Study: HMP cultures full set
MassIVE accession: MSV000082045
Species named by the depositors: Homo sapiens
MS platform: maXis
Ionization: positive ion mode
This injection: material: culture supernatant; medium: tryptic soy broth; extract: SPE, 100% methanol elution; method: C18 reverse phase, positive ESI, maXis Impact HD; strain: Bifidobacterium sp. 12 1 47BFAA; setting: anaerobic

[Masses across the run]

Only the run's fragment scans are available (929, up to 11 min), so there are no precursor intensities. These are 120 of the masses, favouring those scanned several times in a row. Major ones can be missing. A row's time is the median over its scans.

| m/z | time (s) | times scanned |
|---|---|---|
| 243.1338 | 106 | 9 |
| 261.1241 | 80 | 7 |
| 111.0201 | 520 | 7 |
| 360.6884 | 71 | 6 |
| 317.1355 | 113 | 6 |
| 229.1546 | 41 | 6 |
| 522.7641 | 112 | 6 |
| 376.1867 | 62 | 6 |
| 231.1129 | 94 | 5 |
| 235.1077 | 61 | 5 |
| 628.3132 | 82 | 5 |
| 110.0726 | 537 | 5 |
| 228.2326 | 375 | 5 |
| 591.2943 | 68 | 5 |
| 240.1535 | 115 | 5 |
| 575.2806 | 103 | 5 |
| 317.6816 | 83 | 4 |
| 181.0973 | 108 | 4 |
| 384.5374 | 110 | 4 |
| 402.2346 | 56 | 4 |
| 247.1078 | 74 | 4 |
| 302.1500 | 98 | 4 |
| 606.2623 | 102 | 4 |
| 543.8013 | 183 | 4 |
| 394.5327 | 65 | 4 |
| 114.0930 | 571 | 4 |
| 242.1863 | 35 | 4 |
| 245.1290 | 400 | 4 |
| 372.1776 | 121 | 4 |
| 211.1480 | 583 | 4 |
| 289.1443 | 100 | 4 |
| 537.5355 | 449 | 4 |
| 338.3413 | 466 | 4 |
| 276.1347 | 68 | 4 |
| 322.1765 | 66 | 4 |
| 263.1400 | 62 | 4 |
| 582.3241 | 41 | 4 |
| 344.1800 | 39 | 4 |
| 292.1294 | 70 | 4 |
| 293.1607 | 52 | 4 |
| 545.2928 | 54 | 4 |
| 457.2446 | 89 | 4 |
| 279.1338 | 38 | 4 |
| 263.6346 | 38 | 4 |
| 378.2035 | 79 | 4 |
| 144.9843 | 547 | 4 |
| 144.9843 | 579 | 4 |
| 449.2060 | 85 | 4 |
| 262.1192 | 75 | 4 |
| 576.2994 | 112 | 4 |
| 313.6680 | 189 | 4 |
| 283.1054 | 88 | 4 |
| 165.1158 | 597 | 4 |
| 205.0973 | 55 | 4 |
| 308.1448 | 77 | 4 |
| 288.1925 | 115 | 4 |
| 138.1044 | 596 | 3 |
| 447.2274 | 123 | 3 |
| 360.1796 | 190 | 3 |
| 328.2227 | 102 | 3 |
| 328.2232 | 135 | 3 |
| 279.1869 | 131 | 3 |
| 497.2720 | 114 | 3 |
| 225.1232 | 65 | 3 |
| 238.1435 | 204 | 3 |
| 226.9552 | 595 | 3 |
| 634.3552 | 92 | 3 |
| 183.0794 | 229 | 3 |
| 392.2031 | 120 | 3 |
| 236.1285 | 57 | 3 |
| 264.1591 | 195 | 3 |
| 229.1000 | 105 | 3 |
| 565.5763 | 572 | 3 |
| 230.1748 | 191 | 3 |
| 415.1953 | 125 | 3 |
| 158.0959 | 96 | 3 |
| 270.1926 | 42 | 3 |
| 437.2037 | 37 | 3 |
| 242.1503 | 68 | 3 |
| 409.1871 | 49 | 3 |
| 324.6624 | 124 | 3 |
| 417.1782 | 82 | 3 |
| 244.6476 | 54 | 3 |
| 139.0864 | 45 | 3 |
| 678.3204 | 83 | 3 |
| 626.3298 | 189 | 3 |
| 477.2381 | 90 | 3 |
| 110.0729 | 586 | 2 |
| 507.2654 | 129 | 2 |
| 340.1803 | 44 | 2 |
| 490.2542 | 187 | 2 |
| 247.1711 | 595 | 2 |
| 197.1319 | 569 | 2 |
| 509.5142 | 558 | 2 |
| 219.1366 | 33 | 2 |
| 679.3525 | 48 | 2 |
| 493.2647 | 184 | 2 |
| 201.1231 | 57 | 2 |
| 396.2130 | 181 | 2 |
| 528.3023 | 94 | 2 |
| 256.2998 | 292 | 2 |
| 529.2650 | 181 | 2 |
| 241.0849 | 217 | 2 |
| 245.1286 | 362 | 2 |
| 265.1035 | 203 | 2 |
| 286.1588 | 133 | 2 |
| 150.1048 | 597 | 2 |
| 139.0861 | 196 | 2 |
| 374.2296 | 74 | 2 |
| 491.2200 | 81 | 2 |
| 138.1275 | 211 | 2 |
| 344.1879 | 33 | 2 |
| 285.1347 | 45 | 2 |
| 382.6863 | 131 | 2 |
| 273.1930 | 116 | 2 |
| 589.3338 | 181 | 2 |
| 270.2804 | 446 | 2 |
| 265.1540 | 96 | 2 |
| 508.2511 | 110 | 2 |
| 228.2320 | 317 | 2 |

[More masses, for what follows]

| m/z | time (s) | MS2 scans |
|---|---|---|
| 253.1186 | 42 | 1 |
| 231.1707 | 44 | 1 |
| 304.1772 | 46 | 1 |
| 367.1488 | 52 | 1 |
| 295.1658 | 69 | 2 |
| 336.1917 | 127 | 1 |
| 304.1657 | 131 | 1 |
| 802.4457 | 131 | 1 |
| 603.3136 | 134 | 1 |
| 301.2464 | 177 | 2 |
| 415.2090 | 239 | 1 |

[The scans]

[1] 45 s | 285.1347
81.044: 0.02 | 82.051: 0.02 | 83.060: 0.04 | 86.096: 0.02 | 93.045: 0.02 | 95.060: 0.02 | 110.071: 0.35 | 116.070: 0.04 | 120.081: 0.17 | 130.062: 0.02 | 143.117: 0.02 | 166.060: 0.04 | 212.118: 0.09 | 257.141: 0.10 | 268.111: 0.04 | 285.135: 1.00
Tentatively CYCLO(-HIS-PHE), O=C1NC(Cc2cnc[nH]2)C(=O)NC1Cc1ccccc1 or a related isomer (C15H16N4O2, [M+H]+). (p = 0.69).
Fragment ions:
81.044 = C4H5N2+
83.060 = C4H7N2+
86.096 = C5H12N+
93.045 = C5H5N2+
95.060 = C5H7N2+
110.071 = C5H8N3+
116.070 = C5H10NO2+
120.081 = C8H10N+
166.060 = C7H8N3O2+
212.118 = C13H14N3+ (loss of C2H3NO2)
285.135 = C15H17N4O2+ (precursor)

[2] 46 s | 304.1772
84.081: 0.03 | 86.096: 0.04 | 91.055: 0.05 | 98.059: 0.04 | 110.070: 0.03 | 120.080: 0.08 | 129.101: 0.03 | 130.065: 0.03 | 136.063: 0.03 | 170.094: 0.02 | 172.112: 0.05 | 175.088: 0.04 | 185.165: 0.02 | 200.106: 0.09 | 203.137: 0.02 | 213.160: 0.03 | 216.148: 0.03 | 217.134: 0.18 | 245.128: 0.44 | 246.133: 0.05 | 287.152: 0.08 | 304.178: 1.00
[M+H]+ of C15H21N5O2; probably N=C(N)NCCCC1NC(=O)C(Cc2ccccc2)NC1=O or a near isomer. (p = 0.73). Likely class: Carboxylic acids and derivatives.
Fragment ions:
84.081 = C5H10N+
86.096 = C5H12N+
91.055 = C7H7+
110.070 = C5H8N3+
120.080 = C8H10N+
129.101 = C6H13N2O+
130.065 = C9H8N+
172.112 = C12H14N+
200.106 = C13H14NO+
216.148 = C13H18N3+ (loss of C2H4N2O2)
217.134 = C13H17N2O+ (loss of C2H5N3O)
245.128 = C14H17N2O2+ (loss of CH5N3)
304.178 = C15H22N5O2+ (precursor)

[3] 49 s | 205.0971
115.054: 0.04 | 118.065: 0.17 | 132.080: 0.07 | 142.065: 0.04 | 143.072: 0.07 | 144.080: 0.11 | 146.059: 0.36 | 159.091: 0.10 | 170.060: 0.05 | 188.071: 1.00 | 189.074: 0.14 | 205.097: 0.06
[M+H]+, C11H12N2O2, NC(Cc1c[nH]c2ccccc12)C(=O)O, Tryptophan [level 2] The isomer O=C(O)CNCc1c[nH]c2ccccc12 fits about as well. Class: Indoles and derivatives.
Fragment ions:
115.054 = C9H7+ (loss of C2H6N2O2)
118.065 = C8H8N+ (loss of C3H5NO2)
132.080 = C9H10N+ (loss of C2H3NO2)
142.065 = C10H8N+ (loss of CH5NO2)
144.080 = C10H10N+ (loss of CH3NO2)
146.059 = C9H8NO+ (loss of C2H5NO)
159.091 = C10H11N2+ (loss of CH2O2)
170.060 = C11H8NO+ (loss of H2O + NH3)
188.071 = C11H10NO2+ (loss of NH3)
205.097 = C11H13N2O2+ (precursor)

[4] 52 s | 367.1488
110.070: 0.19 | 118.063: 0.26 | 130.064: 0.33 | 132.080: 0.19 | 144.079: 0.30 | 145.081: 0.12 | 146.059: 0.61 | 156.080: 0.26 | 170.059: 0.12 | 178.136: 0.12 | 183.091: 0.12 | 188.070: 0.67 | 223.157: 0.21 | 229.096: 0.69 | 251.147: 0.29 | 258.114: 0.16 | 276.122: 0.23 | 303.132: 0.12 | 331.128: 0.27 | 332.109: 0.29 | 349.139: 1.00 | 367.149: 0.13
Tentatively 1-beta-D-Glucopyranosyl-L-tryptophan, NC(Cc1cn(C2OC(CO)C(O)C(O)C2O)c2ccccc12)C(=O)O or a related isomer (C17H22N2O7, [M+H]+). (p = 0.67).
Fragment ions:
130.064 = C9H8N+
132.080 = C9H10N+
146.059 = C9H8NO+
156.080 = C11H10N+
170.059 = C11H8NO+
183.091 = C12H11N2+
188.070 = C11H10NO2+
223.157 = C13H21NO2+•
229.096 = C13H13N2O2+
276.122 = C15H18NO4+ (loss of C2H5NO3)
303.132 = C16H19N2O4+ (loss of CH2O2 + H2O)
331.128 = C17H19N2O5+ (loss of 2 H2O)
332.109 = C17H18NO6+ (loss of H2O + NH3)
349.139 = C17H21N2O6+ (loss of H2O)
367.149 = C17H23N2O7+ (precursor)
Ranked candidates for C17H22N2O7 [M+H]+:
1-beta-D-Glucopyranosyl-L-tryptophan, NC(Cc1cn(C2OC(CO)C(O)C(O)C2O)c2ccccc12)C(=O)O (17%)
Tryptophan 2-C-mannoside, NC(Cc1c(C2OC(CO)C(O)C(O)C2O)[nH]c2ccccc12)C(=O)O (4%)
other (79%)

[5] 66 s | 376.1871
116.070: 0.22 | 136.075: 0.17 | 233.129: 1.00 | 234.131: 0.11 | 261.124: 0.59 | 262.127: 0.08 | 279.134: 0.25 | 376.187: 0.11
[M+H]+ of C19H25N3O5; probably Pro-Tyr-Pro, O=C(NC(Cc1ccc(O)cc1)C(=O)N1CCCC1C(=O)O)C1CCCN1 or a near isomer. (p = 0.74).
Fragment ions:
116.070 = C5H10NO2+
136.075 = C8H10NO+
233.129 = C13H17N2O2+
261.124 = C14H17N2O3+
279.134 = C14H19N2O4+ (loss of C5H7NO)
376.187 = C19H26N3O5+ (precursor)

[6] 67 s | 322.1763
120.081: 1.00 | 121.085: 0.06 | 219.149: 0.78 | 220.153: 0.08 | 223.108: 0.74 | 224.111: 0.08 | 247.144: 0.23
[M+H]+ of C16H23N3O4; probably Val-Phe-Gly, CC(C)C(N)C(=O)NC(Cc1ccccc1)C(=O)NCC(=O)O or a near isomer. (p = 0.79). Likely class: Polypeptides.
Fragment ions:
120.081 = C8H10N+
219.149 = C13H19N2O+
223.108 = C11H15N2O3+ (loss of C5H9NO)
247.144 = C14H19N2O2+ (loss of C2H5NO2)

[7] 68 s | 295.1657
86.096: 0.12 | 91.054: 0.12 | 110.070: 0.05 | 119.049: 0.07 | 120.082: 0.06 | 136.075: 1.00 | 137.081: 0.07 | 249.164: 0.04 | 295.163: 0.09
Tentative: H-Tyr-Leu-OH (C15H22N2O4, [M+H]+), N(C(=O)C(N)Cc1ccc(O)cc1)C(CC(C)C)C(=O)O, or a close isomer. The spectrum does not separate it from H-Tyr-Ile-OH (CCC(C)C(NC(=O)C(N)Cc1ccc(O)cc1)C(=O)O). Belongs to Organic acids and derivatives / Carboxylic acids and derivatives.
Fragment ions:
86.096 = C5H12N+
91.054 = C7H7+
119.049 = C8H7O+
136.075 = C8H10NO+
295.163 = C15H23N2O4+ (precursor)

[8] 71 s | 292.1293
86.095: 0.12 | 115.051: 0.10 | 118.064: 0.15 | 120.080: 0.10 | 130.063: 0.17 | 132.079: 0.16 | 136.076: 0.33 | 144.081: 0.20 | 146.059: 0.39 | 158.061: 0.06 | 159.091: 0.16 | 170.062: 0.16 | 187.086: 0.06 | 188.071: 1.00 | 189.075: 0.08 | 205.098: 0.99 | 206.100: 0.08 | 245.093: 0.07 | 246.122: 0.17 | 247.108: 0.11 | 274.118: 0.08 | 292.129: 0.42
[M+H]+ of C14H17N3O4; probably NC(CO)C(=O)NC(Cc1c[nH]c2ccccc12)C(=O)O or a near isomer. (p = 0.74).
Fragment ions:
86.095 = C5H12N+
118.064 = C8H8N+
120.080 = C8H10N+
136.076 = C8H10NO+
144.081 = C10H10N+
146.059 = C9H8NO+
159.091 = C10H11N2+
187.086 = C11H11N2O+
188.071 = C11H10NO2+
205.098 = C11H13N2O2+ (loss of C3H5NO2)
245.093 = C13H13N2O3+ (loss of CH5NO)
246.122 = C13H16N3O2+ (loss of CH2O2)
247.108 = C13H15N2O3+ (loss of CH3NO)
274.118 = C14H16N3O3+ (loss of H2O)
292.129 = C14H18N3O4+ (precursor)

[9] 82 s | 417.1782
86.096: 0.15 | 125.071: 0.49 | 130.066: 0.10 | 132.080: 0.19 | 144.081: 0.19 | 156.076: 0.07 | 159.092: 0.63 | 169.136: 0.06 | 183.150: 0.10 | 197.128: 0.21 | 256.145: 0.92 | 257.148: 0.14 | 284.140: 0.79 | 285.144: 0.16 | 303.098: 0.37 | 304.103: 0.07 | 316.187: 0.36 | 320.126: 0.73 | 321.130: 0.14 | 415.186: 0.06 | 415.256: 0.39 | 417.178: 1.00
[M+H]+ of C20H24N4O6; probably O=C(O)CC(NC(=O)C(Cc1c[nH]c2ccccc12)NC(=O)C1CCCN1)C(=O)O or a near isomer. (p = 0.78).
Fragment ions:
86.096 = C5H12N+
125.071 = C6H9N2O+
130.066 = C9H8N+
132.080 = C9H10N+
144.081 = C10H10N+
156.076 = C6H10N3O2+
159.092 = C10H11N2+
183.150 = C10H19N2O+
197.128 = C10H17N2O2+
256.145 = C15H18N3O+
303.098 = C15H15N2O5+
316.187 = C17H24N4O2+•
417.178 = C20H25N4O6+ (precursor)

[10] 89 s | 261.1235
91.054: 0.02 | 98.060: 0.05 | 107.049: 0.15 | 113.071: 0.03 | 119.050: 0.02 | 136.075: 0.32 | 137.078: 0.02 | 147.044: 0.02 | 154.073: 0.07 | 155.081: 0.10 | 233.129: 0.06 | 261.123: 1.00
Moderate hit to cyclo(tyrosyl-prolyl), C1(Cc2ccc(O)cc2)N=C(O)C2CCCN2C1=O; C14H16N2O3 as [M+H]+. The formula is firmer than the structure. (Organic acids and derivatives / Carboxylic acids and derivatives).
Fragment ions:
91.054 = C7H7+
98.060 = C5H8NO+
107.049 = C7H7O+
113.071 = C5H9N2O+
119.050 = C8H7O+
136.075 = C8H10NO+
147.044 = C9H7O2+
154.073 = C7H10N2O2+•
155.081 = C7H11N2O2+
233.129 = C13H17N2O2+ (loss of CO)
261.123 = C14H17N2O3+ (precursor)

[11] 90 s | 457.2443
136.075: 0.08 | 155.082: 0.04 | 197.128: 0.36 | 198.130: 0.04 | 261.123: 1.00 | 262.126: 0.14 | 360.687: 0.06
Tentatively Mabetailiamide, CC(C)C1NC(=O)C2CCCN2C(=O)C(Cc2ccc(O)cc2)NC(=O)C2CCCN2C1=O or a related isomer (C24H32N4O5, [M+H]+). (p = 0.60). Likely class: Carboxylic acids and derivatives.
Fragment ions:
136.075 = C8H10NO+
155.082 = C7H11N2O2+
197.128 = C10H17N2O2+
261.123 = C14H17N2O3+

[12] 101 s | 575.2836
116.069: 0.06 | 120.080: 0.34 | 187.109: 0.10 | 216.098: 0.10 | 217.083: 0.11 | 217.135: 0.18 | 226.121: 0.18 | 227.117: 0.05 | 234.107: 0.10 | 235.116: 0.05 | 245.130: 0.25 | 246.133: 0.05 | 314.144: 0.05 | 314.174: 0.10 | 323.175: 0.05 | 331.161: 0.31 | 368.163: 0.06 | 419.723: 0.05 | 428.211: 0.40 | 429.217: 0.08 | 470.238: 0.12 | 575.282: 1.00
[M+H]+ of C27H38N6O8; probably NC(=O)CCC(NC(=O)C1CCCN1C(=O)C1CCCN1C(=O)C(N)Cc1ccccc1)C(=O)NC(CO)C(=O)O or a near isomer. (p = 0.73). Likely class: Polypeptides.
Fragment ions:
116.069 = C5H10NO2+
120.080 = C8H10N+
187.109 = C11H13N3+•
216.098 = C8H14N3O4+
217.083 = C9H9N6O+
226.121 = C15H16NO+
227.117 = C14H15N2O+
234.107 = C8H16N3O5+
245.130 = C14H17N2O2+
314.144 = C12H20N5O5+
314.174 = C19H24NO3+
323.175 = C20H23N2O2+
331.161 = C13H23N4O6+
428.211 = C18H30N5O7+
470.238 = C24H32N5O5+
575.282 = C27H39N6O8+ (precursor)

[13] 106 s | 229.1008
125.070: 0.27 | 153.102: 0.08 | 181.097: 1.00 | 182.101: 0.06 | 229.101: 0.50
Tentatively cyclo(methionylpropyl), CSCCC1NC(=O)C2CCCN2C1=O or a related isomer (C10H16N2O2S, [M+H]+). (p = 0.60).
Fragment ions:
125.070 = C6H9N2O+
153.102 = C8H13N2O+ (loss of C2H4OS)
181.097 = C9H13N2O2+ (loss of CH4S)
229.101 = C10H17N2O2S+ (precursor)

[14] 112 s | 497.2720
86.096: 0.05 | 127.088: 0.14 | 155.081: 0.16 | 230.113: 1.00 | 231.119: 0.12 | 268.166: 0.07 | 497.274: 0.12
Tentatively CCC(C)C(NC(=O)C1CCCN1C(=O)CN)C(=O)N1CCCC1C(=O)NC(CC(N)=O)C(=O)O or a related isomer (C22H36N6O7, [M+H]+). (p = 0.52).
Fragment ions:
86.096 = C5H12N+
155.081 = C7H11N2O2+
230.113 = C9H16N3O4+
497.274 = C22H37N6O7+ (precursor)

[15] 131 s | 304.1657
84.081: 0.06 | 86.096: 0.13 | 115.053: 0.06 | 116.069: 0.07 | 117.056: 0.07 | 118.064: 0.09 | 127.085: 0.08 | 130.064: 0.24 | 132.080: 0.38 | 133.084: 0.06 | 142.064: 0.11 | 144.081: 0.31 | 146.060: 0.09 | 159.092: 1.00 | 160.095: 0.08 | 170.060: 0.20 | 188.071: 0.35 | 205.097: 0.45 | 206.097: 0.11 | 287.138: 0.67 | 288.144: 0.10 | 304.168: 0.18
Tentatively tryptophylvaline, CC(C)C(NC(=O)C(N)Cc1c[nH]c2ccccc12)C(=O)O or a related isomer (C16H21N3O3, [M+H]+). (p = 0.57).
Fragment ions:
84.081 = C5H10N+
86.096 = C5H12N+
115.053 = C9H7+
116.069 = C5H10NO2+
118.064 = C8H8N+
127.085 = C6H11N2O+
130.064 = C9H8N+
132.080 = C9H10N+
142.064 = C10H8N+
144.081 = C10H10N+
146.060 = C9H8NO+
159.092 = C10H11N2+
170.060 = C11H8NO+
188.071 = C11H10NO2+
205.097 = C11H13N2O2+ (loss of C5H9NO)
206.097 = C15H12N+
287.138 = C16H19N2O3+ (loss of NH3)
304.168 = C16H22N3O3+ (precursor)

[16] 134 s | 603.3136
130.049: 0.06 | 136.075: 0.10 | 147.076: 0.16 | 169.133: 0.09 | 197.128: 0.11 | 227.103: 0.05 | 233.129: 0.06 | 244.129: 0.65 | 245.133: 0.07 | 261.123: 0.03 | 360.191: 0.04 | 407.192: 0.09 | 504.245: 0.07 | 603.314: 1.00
[M+H]+ of C29H42N6O8; probably CC(C)C(N)C(=O)N1CCCC1C(=O)NC(Cc1ccc(O)cc1)C(=O)N1CCCC1C(=O)NC(CCC(N)=O)C(=O)O or a near isomer. (p = 0.77).
Fragment ions:
130.049 = C5H8NO3+
136.075 = C8H10NO+
147.076 = C5H11N2O3+
169.133 = C9H17N2O+
197.128 = C10H17N2O2+
233.129 = C13H17N2O2+
244.129 = C10H18N3O4+
261.123 = C14H17N2O3+
360.191 = C19H26N3O4+
504.245 = C24H34N5O7+ (loss of C5H9NO)
603.314 = C29H43N6O8+ (precursor)

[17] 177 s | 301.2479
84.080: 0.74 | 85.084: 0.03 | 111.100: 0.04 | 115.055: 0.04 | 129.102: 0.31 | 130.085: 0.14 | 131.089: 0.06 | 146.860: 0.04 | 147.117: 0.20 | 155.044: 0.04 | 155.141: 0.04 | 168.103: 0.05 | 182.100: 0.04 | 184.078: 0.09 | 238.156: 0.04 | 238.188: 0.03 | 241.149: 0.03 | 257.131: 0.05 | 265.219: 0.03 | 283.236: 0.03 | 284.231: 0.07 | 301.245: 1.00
Tentatively Lys-C10:0, CCCCCCCCCC(=O)NC(CCCCN)C(=O)O or a related isomer (C16H32N2O3, [M+H]+). (p = 0.58). Likely class: Carboxylic acids and derivatives.
Fragment ions:
84.080 = C5H10N+
115.055 = C9H7+
129.102 = C6H13N2O+
130.085 = C6H12NO2+
147.117 = C11H15+
283.236 = C16H31N2O2+ (loss of H2O)
301.245 = C16H33N2O3+ (precursor)
Ranked candidates for C16H32N2O3 [M+H]+:
Lys-C10:0, CCCCCCCCCC(=O)NC(CCCCN)C(=O)O (20%)
C10:0 N-Acyl Lysine, CCCCCCCCCC(=O)NCCCCC(N)C(=O)O (5%)
other (75%)

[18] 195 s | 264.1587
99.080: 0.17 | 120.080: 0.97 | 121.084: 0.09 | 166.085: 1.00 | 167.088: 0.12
Level 2: Phe-C6:0 | C15H21NO3 | [M+H]+ | CCCCCC(=O)NC(Cc1ccccc1)C(=O)O.
Fragment ions:
99.080 = C6H11O+ (piece *C(=O)CCCCC)
120.080 = C8H10N+ phenylalanine immonium
166.085 = C9H12NO2+ (piece *NC(Cc1ccccc1)C(=O)O)

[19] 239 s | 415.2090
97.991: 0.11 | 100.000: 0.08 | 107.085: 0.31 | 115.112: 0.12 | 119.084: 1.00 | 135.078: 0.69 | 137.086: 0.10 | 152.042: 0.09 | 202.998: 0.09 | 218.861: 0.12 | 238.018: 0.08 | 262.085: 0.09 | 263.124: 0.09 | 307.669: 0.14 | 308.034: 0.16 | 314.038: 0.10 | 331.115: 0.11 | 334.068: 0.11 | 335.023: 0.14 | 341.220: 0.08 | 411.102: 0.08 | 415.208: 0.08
Tentatively CC(=O)OCC(=CC(=O)O)CCC1C(C=O)=CC(O)C2C(C)(C)CCCC12C or a related isomer (C22H32O6, [M+Na]+). (p = 0.58).
Fragment ions:
107.085 = C8H11+
115.112 = C7H15O+
119.084 = C9H11+
135.078 = C7H12NaO+
263.124 = C13H20NaO4+
331.115 = C16H20NaO6+ (loss of C6H12)
415.208 = C22H32NaO6+ (precursor)
Ranked candidates for C22H32O6 [M+Na]+:
CC(=O)OCC(=CC(=O)O)CCC1C(C=O)=CC(O)C2C(C)(C)CCCC12C (43%)
other (57%)

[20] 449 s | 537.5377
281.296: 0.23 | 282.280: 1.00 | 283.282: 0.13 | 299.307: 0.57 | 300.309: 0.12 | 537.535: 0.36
Tentatively N-[2-(hexadecanoylamino)ethyl]hexadecanamide, CCCCCCCCCCCCCCCC(=O)NCCNC(=O)CCCCCCCCCCCCCCC or a related isomer (C34H68N2O2, [M+H]+). (p = 0.67). Likely class: Fatty Acyls.
Fragment ions:
281.296 = C18H37N2+
282.280 = C18H36NO+
299.307 = C18H39N2O+
537.535 = C34H69N2O2+ (precursor)

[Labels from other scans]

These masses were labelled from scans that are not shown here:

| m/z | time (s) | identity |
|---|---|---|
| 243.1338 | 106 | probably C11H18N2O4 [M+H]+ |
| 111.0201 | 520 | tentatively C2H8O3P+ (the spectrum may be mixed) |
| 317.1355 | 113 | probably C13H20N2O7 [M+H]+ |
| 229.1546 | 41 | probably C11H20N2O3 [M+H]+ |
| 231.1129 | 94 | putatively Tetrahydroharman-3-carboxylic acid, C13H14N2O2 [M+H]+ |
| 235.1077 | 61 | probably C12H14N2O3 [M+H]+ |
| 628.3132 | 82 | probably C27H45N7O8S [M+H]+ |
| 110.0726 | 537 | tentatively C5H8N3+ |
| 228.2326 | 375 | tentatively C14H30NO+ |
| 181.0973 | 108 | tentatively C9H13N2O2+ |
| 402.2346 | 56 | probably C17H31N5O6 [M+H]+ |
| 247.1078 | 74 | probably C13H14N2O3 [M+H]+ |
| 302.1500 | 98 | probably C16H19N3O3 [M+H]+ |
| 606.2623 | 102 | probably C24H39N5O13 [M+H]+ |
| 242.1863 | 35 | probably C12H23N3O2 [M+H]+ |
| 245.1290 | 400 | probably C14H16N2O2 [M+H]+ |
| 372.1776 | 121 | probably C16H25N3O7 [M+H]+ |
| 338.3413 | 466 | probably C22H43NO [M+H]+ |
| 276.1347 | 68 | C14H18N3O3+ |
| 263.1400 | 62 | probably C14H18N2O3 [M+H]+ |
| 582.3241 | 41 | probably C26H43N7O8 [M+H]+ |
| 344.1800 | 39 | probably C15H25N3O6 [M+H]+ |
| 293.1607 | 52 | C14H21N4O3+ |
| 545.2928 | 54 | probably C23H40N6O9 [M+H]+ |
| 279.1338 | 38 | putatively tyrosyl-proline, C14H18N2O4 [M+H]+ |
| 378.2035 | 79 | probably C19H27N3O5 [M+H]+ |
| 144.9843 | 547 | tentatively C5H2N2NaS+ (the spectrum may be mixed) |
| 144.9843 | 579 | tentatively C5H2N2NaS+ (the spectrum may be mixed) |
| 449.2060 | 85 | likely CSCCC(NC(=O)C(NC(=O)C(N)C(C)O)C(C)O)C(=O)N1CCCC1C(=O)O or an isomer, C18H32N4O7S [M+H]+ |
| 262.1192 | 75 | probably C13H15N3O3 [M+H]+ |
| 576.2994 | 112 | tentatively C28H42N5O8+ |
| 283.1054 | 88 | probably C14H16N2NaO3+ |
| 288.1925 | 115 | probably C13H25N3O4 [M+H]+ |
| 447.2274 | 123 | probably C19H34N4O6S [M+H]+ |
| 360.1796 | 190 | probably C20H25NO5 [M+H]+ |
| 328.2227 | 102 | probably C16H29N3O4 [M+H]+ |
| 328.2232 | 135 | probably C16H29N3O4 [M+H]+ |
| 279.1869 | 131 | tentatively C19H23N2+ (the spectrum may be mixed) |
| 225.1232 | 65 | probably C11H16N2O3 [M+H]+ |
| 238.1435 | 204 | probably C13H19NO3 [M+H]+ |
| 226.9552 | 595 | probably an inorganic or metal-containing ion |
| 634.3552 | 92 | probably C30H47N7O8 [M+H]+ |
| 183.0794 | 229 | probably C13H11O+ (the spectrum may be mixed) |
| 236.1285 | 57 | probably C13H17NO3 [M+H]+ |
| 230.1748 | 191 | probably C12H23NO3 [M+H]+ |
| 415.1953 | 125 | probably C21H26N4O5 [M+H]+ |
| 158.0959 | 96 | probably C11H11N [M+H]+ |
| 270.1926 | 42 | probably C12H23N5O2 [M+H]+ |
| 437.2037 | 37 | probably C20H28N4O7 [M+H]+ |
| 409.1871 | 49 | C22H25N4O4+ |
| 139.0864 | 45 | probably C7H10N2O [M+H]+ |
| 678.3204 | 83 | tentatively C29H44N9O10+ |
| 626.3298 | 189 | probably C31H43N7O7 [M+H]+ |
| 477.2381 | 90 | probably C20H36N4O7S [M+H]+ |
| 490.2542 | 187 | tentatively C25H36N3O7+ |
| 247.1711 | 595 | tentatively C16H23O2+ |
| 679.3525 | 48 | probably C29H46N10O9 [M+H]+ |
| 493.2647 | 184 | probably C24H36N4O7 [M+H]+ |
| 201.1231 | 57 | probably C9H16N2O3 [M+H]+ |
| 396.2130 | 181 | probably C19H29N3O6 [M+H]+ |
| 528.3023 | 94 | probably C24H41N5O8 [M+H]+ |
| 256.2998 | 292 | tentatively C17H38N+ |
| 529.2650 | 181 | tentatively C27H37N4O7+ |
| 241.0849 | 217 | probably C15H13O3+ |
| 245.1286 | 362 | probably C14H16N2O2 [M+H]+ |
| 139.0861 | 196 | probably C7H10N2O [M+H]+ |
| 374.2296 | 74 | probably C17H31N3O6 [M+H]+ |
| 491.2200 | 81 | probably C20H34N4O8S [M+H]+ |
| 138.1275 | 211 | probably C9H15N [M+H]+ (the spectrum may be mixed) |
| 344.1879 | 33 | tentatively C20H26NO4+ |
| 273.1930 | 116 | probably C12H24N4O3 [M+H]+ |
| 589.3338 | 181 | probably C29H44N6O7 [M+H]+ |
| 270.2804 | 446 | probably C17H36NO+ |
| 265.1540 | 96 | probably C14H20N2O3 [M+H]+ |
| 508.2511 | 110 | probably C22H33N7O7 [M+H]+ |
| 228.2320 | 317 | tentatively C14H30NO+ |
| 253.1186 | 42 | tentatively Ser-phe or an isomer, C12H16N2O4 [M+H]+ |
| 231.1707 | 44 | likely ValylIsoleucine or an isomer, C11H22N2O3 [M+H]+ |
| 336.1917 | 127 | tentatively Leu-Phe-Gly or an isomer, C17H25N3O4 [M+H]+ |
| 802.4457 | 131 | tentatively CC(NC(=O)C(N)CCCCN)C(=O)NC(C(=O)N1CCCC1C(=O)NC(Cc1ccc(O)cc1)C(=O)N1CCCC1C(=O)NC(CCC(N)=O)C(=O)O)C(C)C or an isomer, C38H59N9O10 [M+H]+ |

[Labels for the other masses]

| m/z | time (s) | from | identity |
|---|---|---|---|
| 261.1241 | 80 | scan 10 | tentatively cyclo(tyrosyl-prolyl) or an isomer, C14H16N2O3 [M+H]+ |
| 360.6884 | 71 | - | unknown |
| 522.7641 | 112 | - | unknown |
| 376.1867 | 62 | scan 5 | likely Pro-Tyr-Pro or an isomer, C19H25N3O5 [M+H]+ |
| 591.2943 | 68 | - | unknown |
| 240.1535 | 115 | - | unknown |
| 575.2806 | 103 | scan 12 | likely NC(=O)CCC(NC(=O)C1CCCN1C(=O)C1CCCN1C(=O)C(N)Cc1ccccc1)C(=O)NC(CO)C(=O)O or an isomer, C27H38N6O8 [M+H]+ |
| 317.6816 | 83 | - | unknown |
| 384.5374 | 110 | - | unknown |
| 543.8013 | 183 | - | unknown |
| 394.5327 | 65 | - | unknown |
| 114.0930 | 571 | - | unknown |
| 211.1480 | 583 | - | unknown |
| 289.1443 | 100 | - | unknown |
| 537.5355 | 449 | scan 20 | tentatively N-[2-(hexadecanoylamino)ethyl]hexadecanamide or an isomer, C34H68N2O2 [M+H]+, usually a lab contaminant |
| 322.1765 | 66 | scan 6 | likely Val-Phe-Gly or an isomer, C16H23N3O4 [M+H]+ |
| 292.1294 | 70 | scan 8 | likely NC(CO)C(=O)NC(Cc1c[nH]c2ccccc12)C(=O)O or an isomer, C14H17N3O4 [M+H]+ |
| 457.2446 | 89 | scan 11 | tentatively Mabetailiamide or an isomer, C24H32N4O5 [M+H]+ |
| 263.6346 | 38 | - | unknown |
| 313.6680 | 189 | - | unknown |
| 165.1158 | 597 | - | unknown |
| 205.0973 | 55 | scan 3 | putatively Tryptophan or an isomer, C11H12N2O2 [M+H]+ |
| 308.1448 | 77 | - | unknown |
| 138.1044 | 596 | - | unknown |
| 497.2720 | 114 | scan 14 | tentatively CCC(C)C(NC(=O)C1CCCN1C(=O)CN)C(=O)N1CCCC1C(=O)NC(CC(N)=O)C(=O)O or an isomer, C22H36N6O7 [M+H]+ |
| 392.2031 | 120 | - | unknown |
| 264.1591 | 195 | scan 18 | putatively Phe-C6:0, C15H21NO3 [M+H]+ |
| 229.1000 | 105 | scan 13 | tentatively cyclo(methionylpropyl) or an isomer, C10H16N2O2S [M+H]+ |
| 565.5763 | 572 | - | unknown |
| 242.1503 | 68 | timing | probably [M+NH4]+ of the molecule that gives 225.1232 (C11H16N2O3) |
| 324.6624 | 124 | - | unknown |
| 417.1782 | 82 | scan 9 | likely O=C(O)CC(NC(=O)C(Cc1c[nH]c2ccccc12)NC(=O)C1CCCN1)C(=O)O or an isomer, C20H24N4O6 [M+H]+ |
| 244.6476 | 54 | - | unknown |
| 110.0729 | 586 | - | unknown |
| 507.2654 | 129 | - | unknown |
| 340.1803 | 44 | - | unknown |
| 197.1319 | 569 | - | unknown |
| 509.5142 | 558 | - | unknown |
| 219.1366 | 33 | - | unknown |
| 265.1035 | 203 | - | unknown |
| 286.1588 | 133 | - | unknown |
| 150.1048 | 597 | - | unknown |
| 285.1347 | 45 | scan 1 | tentatively CYCLO(-HIS-PHE) or an isomer, C15H16N4O2 [M+H]+ |
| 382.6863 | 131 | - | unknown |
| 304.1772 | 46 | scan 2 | likely N=C(N)NCCCC1NC(=O)C(Cc2ccccc2)NC1=O or an isomer, C15H21N5O2 [M+H]+ |
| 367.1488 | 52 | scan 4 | tentatively 1-beta-D-Glucopyranosyl-L-tryptophan or an isomer, C17H22N2O7 [M+H]+ |
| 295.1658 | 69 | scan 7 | tentatively H-Tyr-Leu-OH or an isomer, C15H22N2O4 [M+H]+ |
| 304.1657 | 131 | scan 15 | tentatively tryptophylvaline or an isomer, C16H21N3O3 [M+H]+ |
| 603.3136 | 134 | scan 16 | likely CC(C)C(N)C(=O)N1CCCC1C(=O)NC(Cc1ccc(O)cc1)C(=O)N1CCCC1C(=O)NC(CCC(N)=O)C(=O)O or an isomer, C29H42N6O8 [M+H]+ |
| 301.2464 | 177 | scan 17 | tentatively Lys-C10:0 or an isomer, C16H32N2O3 [M+H]+ |
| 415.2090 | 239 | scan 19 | tentatively CC(=O)OCC(=CC(=O)O)CCC1C(C=O)=CC(O)C2C(C)(C)CCCC12C or an isomer, C22H32O6 [M+Na]+ |

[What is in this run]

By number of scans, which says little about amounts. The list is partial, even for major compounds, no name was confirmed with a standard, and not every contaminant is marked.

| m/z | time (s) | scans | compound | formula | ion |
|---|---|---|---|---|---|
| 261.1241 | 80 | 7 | tentatively cyclo(tyrosyl-prolyl) or an isomer | C14H16N2O3 | [M+H]+ |
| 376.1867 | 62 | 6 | likely Pro-Tyr-Pro or an isomer | C19H25N3O5 | [M+H]+ |
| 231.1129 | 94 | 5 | putatively Tetrahydroharman-3-carboxylic acid | C13H14N2O2 | [M+H]+ |
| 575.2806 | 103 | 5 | likely NC(=O)CCC(NC(=O)C1CCCN1C(=O)C1CCCN1C(=O)C(N)Cc1ccccc1)C(=O)NC(CO)C(=O)O or an isomer | C27H38N6O8 | [M+H]+ |
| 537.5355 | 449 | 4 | tentatively N-[2-(hexadecanoylamino)ethyl]hexadecanamide or an isomer, usually a lab contaminant | C34H68N2O2 | [M+H]+ |
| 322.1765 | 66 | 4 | likely Val-Phe-Gly or an isomer | C16H23N3O4 | [M+H]+ |
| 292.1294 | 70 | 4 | likely NC(CO)C(=O)NC(Cc1c[nH]c2ccccc12)C(=O)O or an isomer | C14H17N3O4 | [M+H]+ |
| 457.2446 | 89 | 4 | tentatively Mabetailiamide or an isomer | C24H32N4O5 | [M+H]+ |
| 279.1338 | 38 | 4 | putatively tyrosyl-proline | C14H18N2O4 | [M+H]+ |
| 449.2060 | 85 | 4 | likely CSCCC(NC(=O)C(NC(=O)C(N)C(C)O)C(C)O)C(=O)N1CCCC1C(=O)O or an isomer | C18H32N4O7S | [M+H]+ |
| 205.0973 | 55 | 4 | putatively Tryptophan or an isomer | C11H12N2O2 | [M+H]+ |
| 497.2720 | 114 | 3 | tentatively CCC(C)C(NC(=O)C1CCCN1C(=O)CN)C(=O)N1CCCC1C(=O)NC(CC(N)=O)C(=O)O or an isomer | C22H36N6O7 | [M+H]+ |
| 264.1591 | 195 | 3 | putatively Phe-C6:0 | C15H21NO3 | [M+H]+ |
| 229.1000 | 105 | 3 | tentatively cyclo(methionylpropyl) or an isomer | C10H16N2O2S | [M+H]+ |
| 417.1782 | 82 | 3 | likely O=C(O)CC(NC(=O)C(Cc1c[nH]c2ccccc12)NC(=O)C1CCCN1)C(=O)O or an isomer | C20H24N4O6 | [M+H]+ |
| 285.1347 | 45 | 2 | tentatively CYCLO(-HIS-PHE) or an isomer | C15H16N4O2 | [M+H]+ |
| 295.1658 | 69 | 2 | tentatively H-Tyr-Leu-OH or an isomer | C15H22N2O4 | [M+H]+ |
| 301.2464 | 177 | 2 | tentatively Lys-C10:0 or an isomer | C16H32N2O3 | [M+H]+ |
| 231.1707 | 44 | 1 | likely ValylIsoleucine or an isomer | C11H22N2O3 | [M+H]+ |
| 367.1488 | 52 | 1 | tentatively 1-beta-D-Glucopyranosyl-L-tryptophan or an isomer | C17H22N2O7 | [M+H]+ |
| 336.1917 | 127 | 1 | tentatively Leu-Phe-Gly or an isomer | C17H25N3O4 | [M+H]+ |
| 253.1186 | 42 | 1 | tentatively Ser-phe or an isomer | C12H16N2O4 | [M+H]+ |
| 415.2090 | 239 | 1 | tentatively CC(=O)OCC(=CC(=O)O)CCC1C(C=O)=CC(O)C2C(C)(C)CCCC12C or an isomer | C22H32O6 | [M+Na]+ |
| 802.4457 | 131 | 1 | tentatively CC(NC(=O)C(N)CCCCN)C(=O)NC(C(=O)N1CCCC1C(=O)NC(Cc1ccc(O)cc1)C(=O)N1CCCC1C(=O)NC(CCC(N)=O)C(=O)O)C(C)C or an isomer | C38H59N9O10 | [M+H]+ |
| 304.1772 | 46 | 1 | likely N=C(N)NCCCC1NC(=O)C(Cc2ccccc2)NC1=O or an isomer | C15H21N5O2 | [M+H]+ |
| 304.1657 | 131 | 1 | tentatively tryptophylvaline or an isomer | C16H21N3O3 | [M+H]+ |
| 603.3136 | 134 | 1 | likely CC(C)C(N)C(=O)N1CCCC1C(=O)NC(Cc1ccc(O)cc1)C(=O)N1CCCC1C(=O)NC(CCC(N)=O)C(=O)O or an isomer | C29H42N6O8 | [M+H]+ |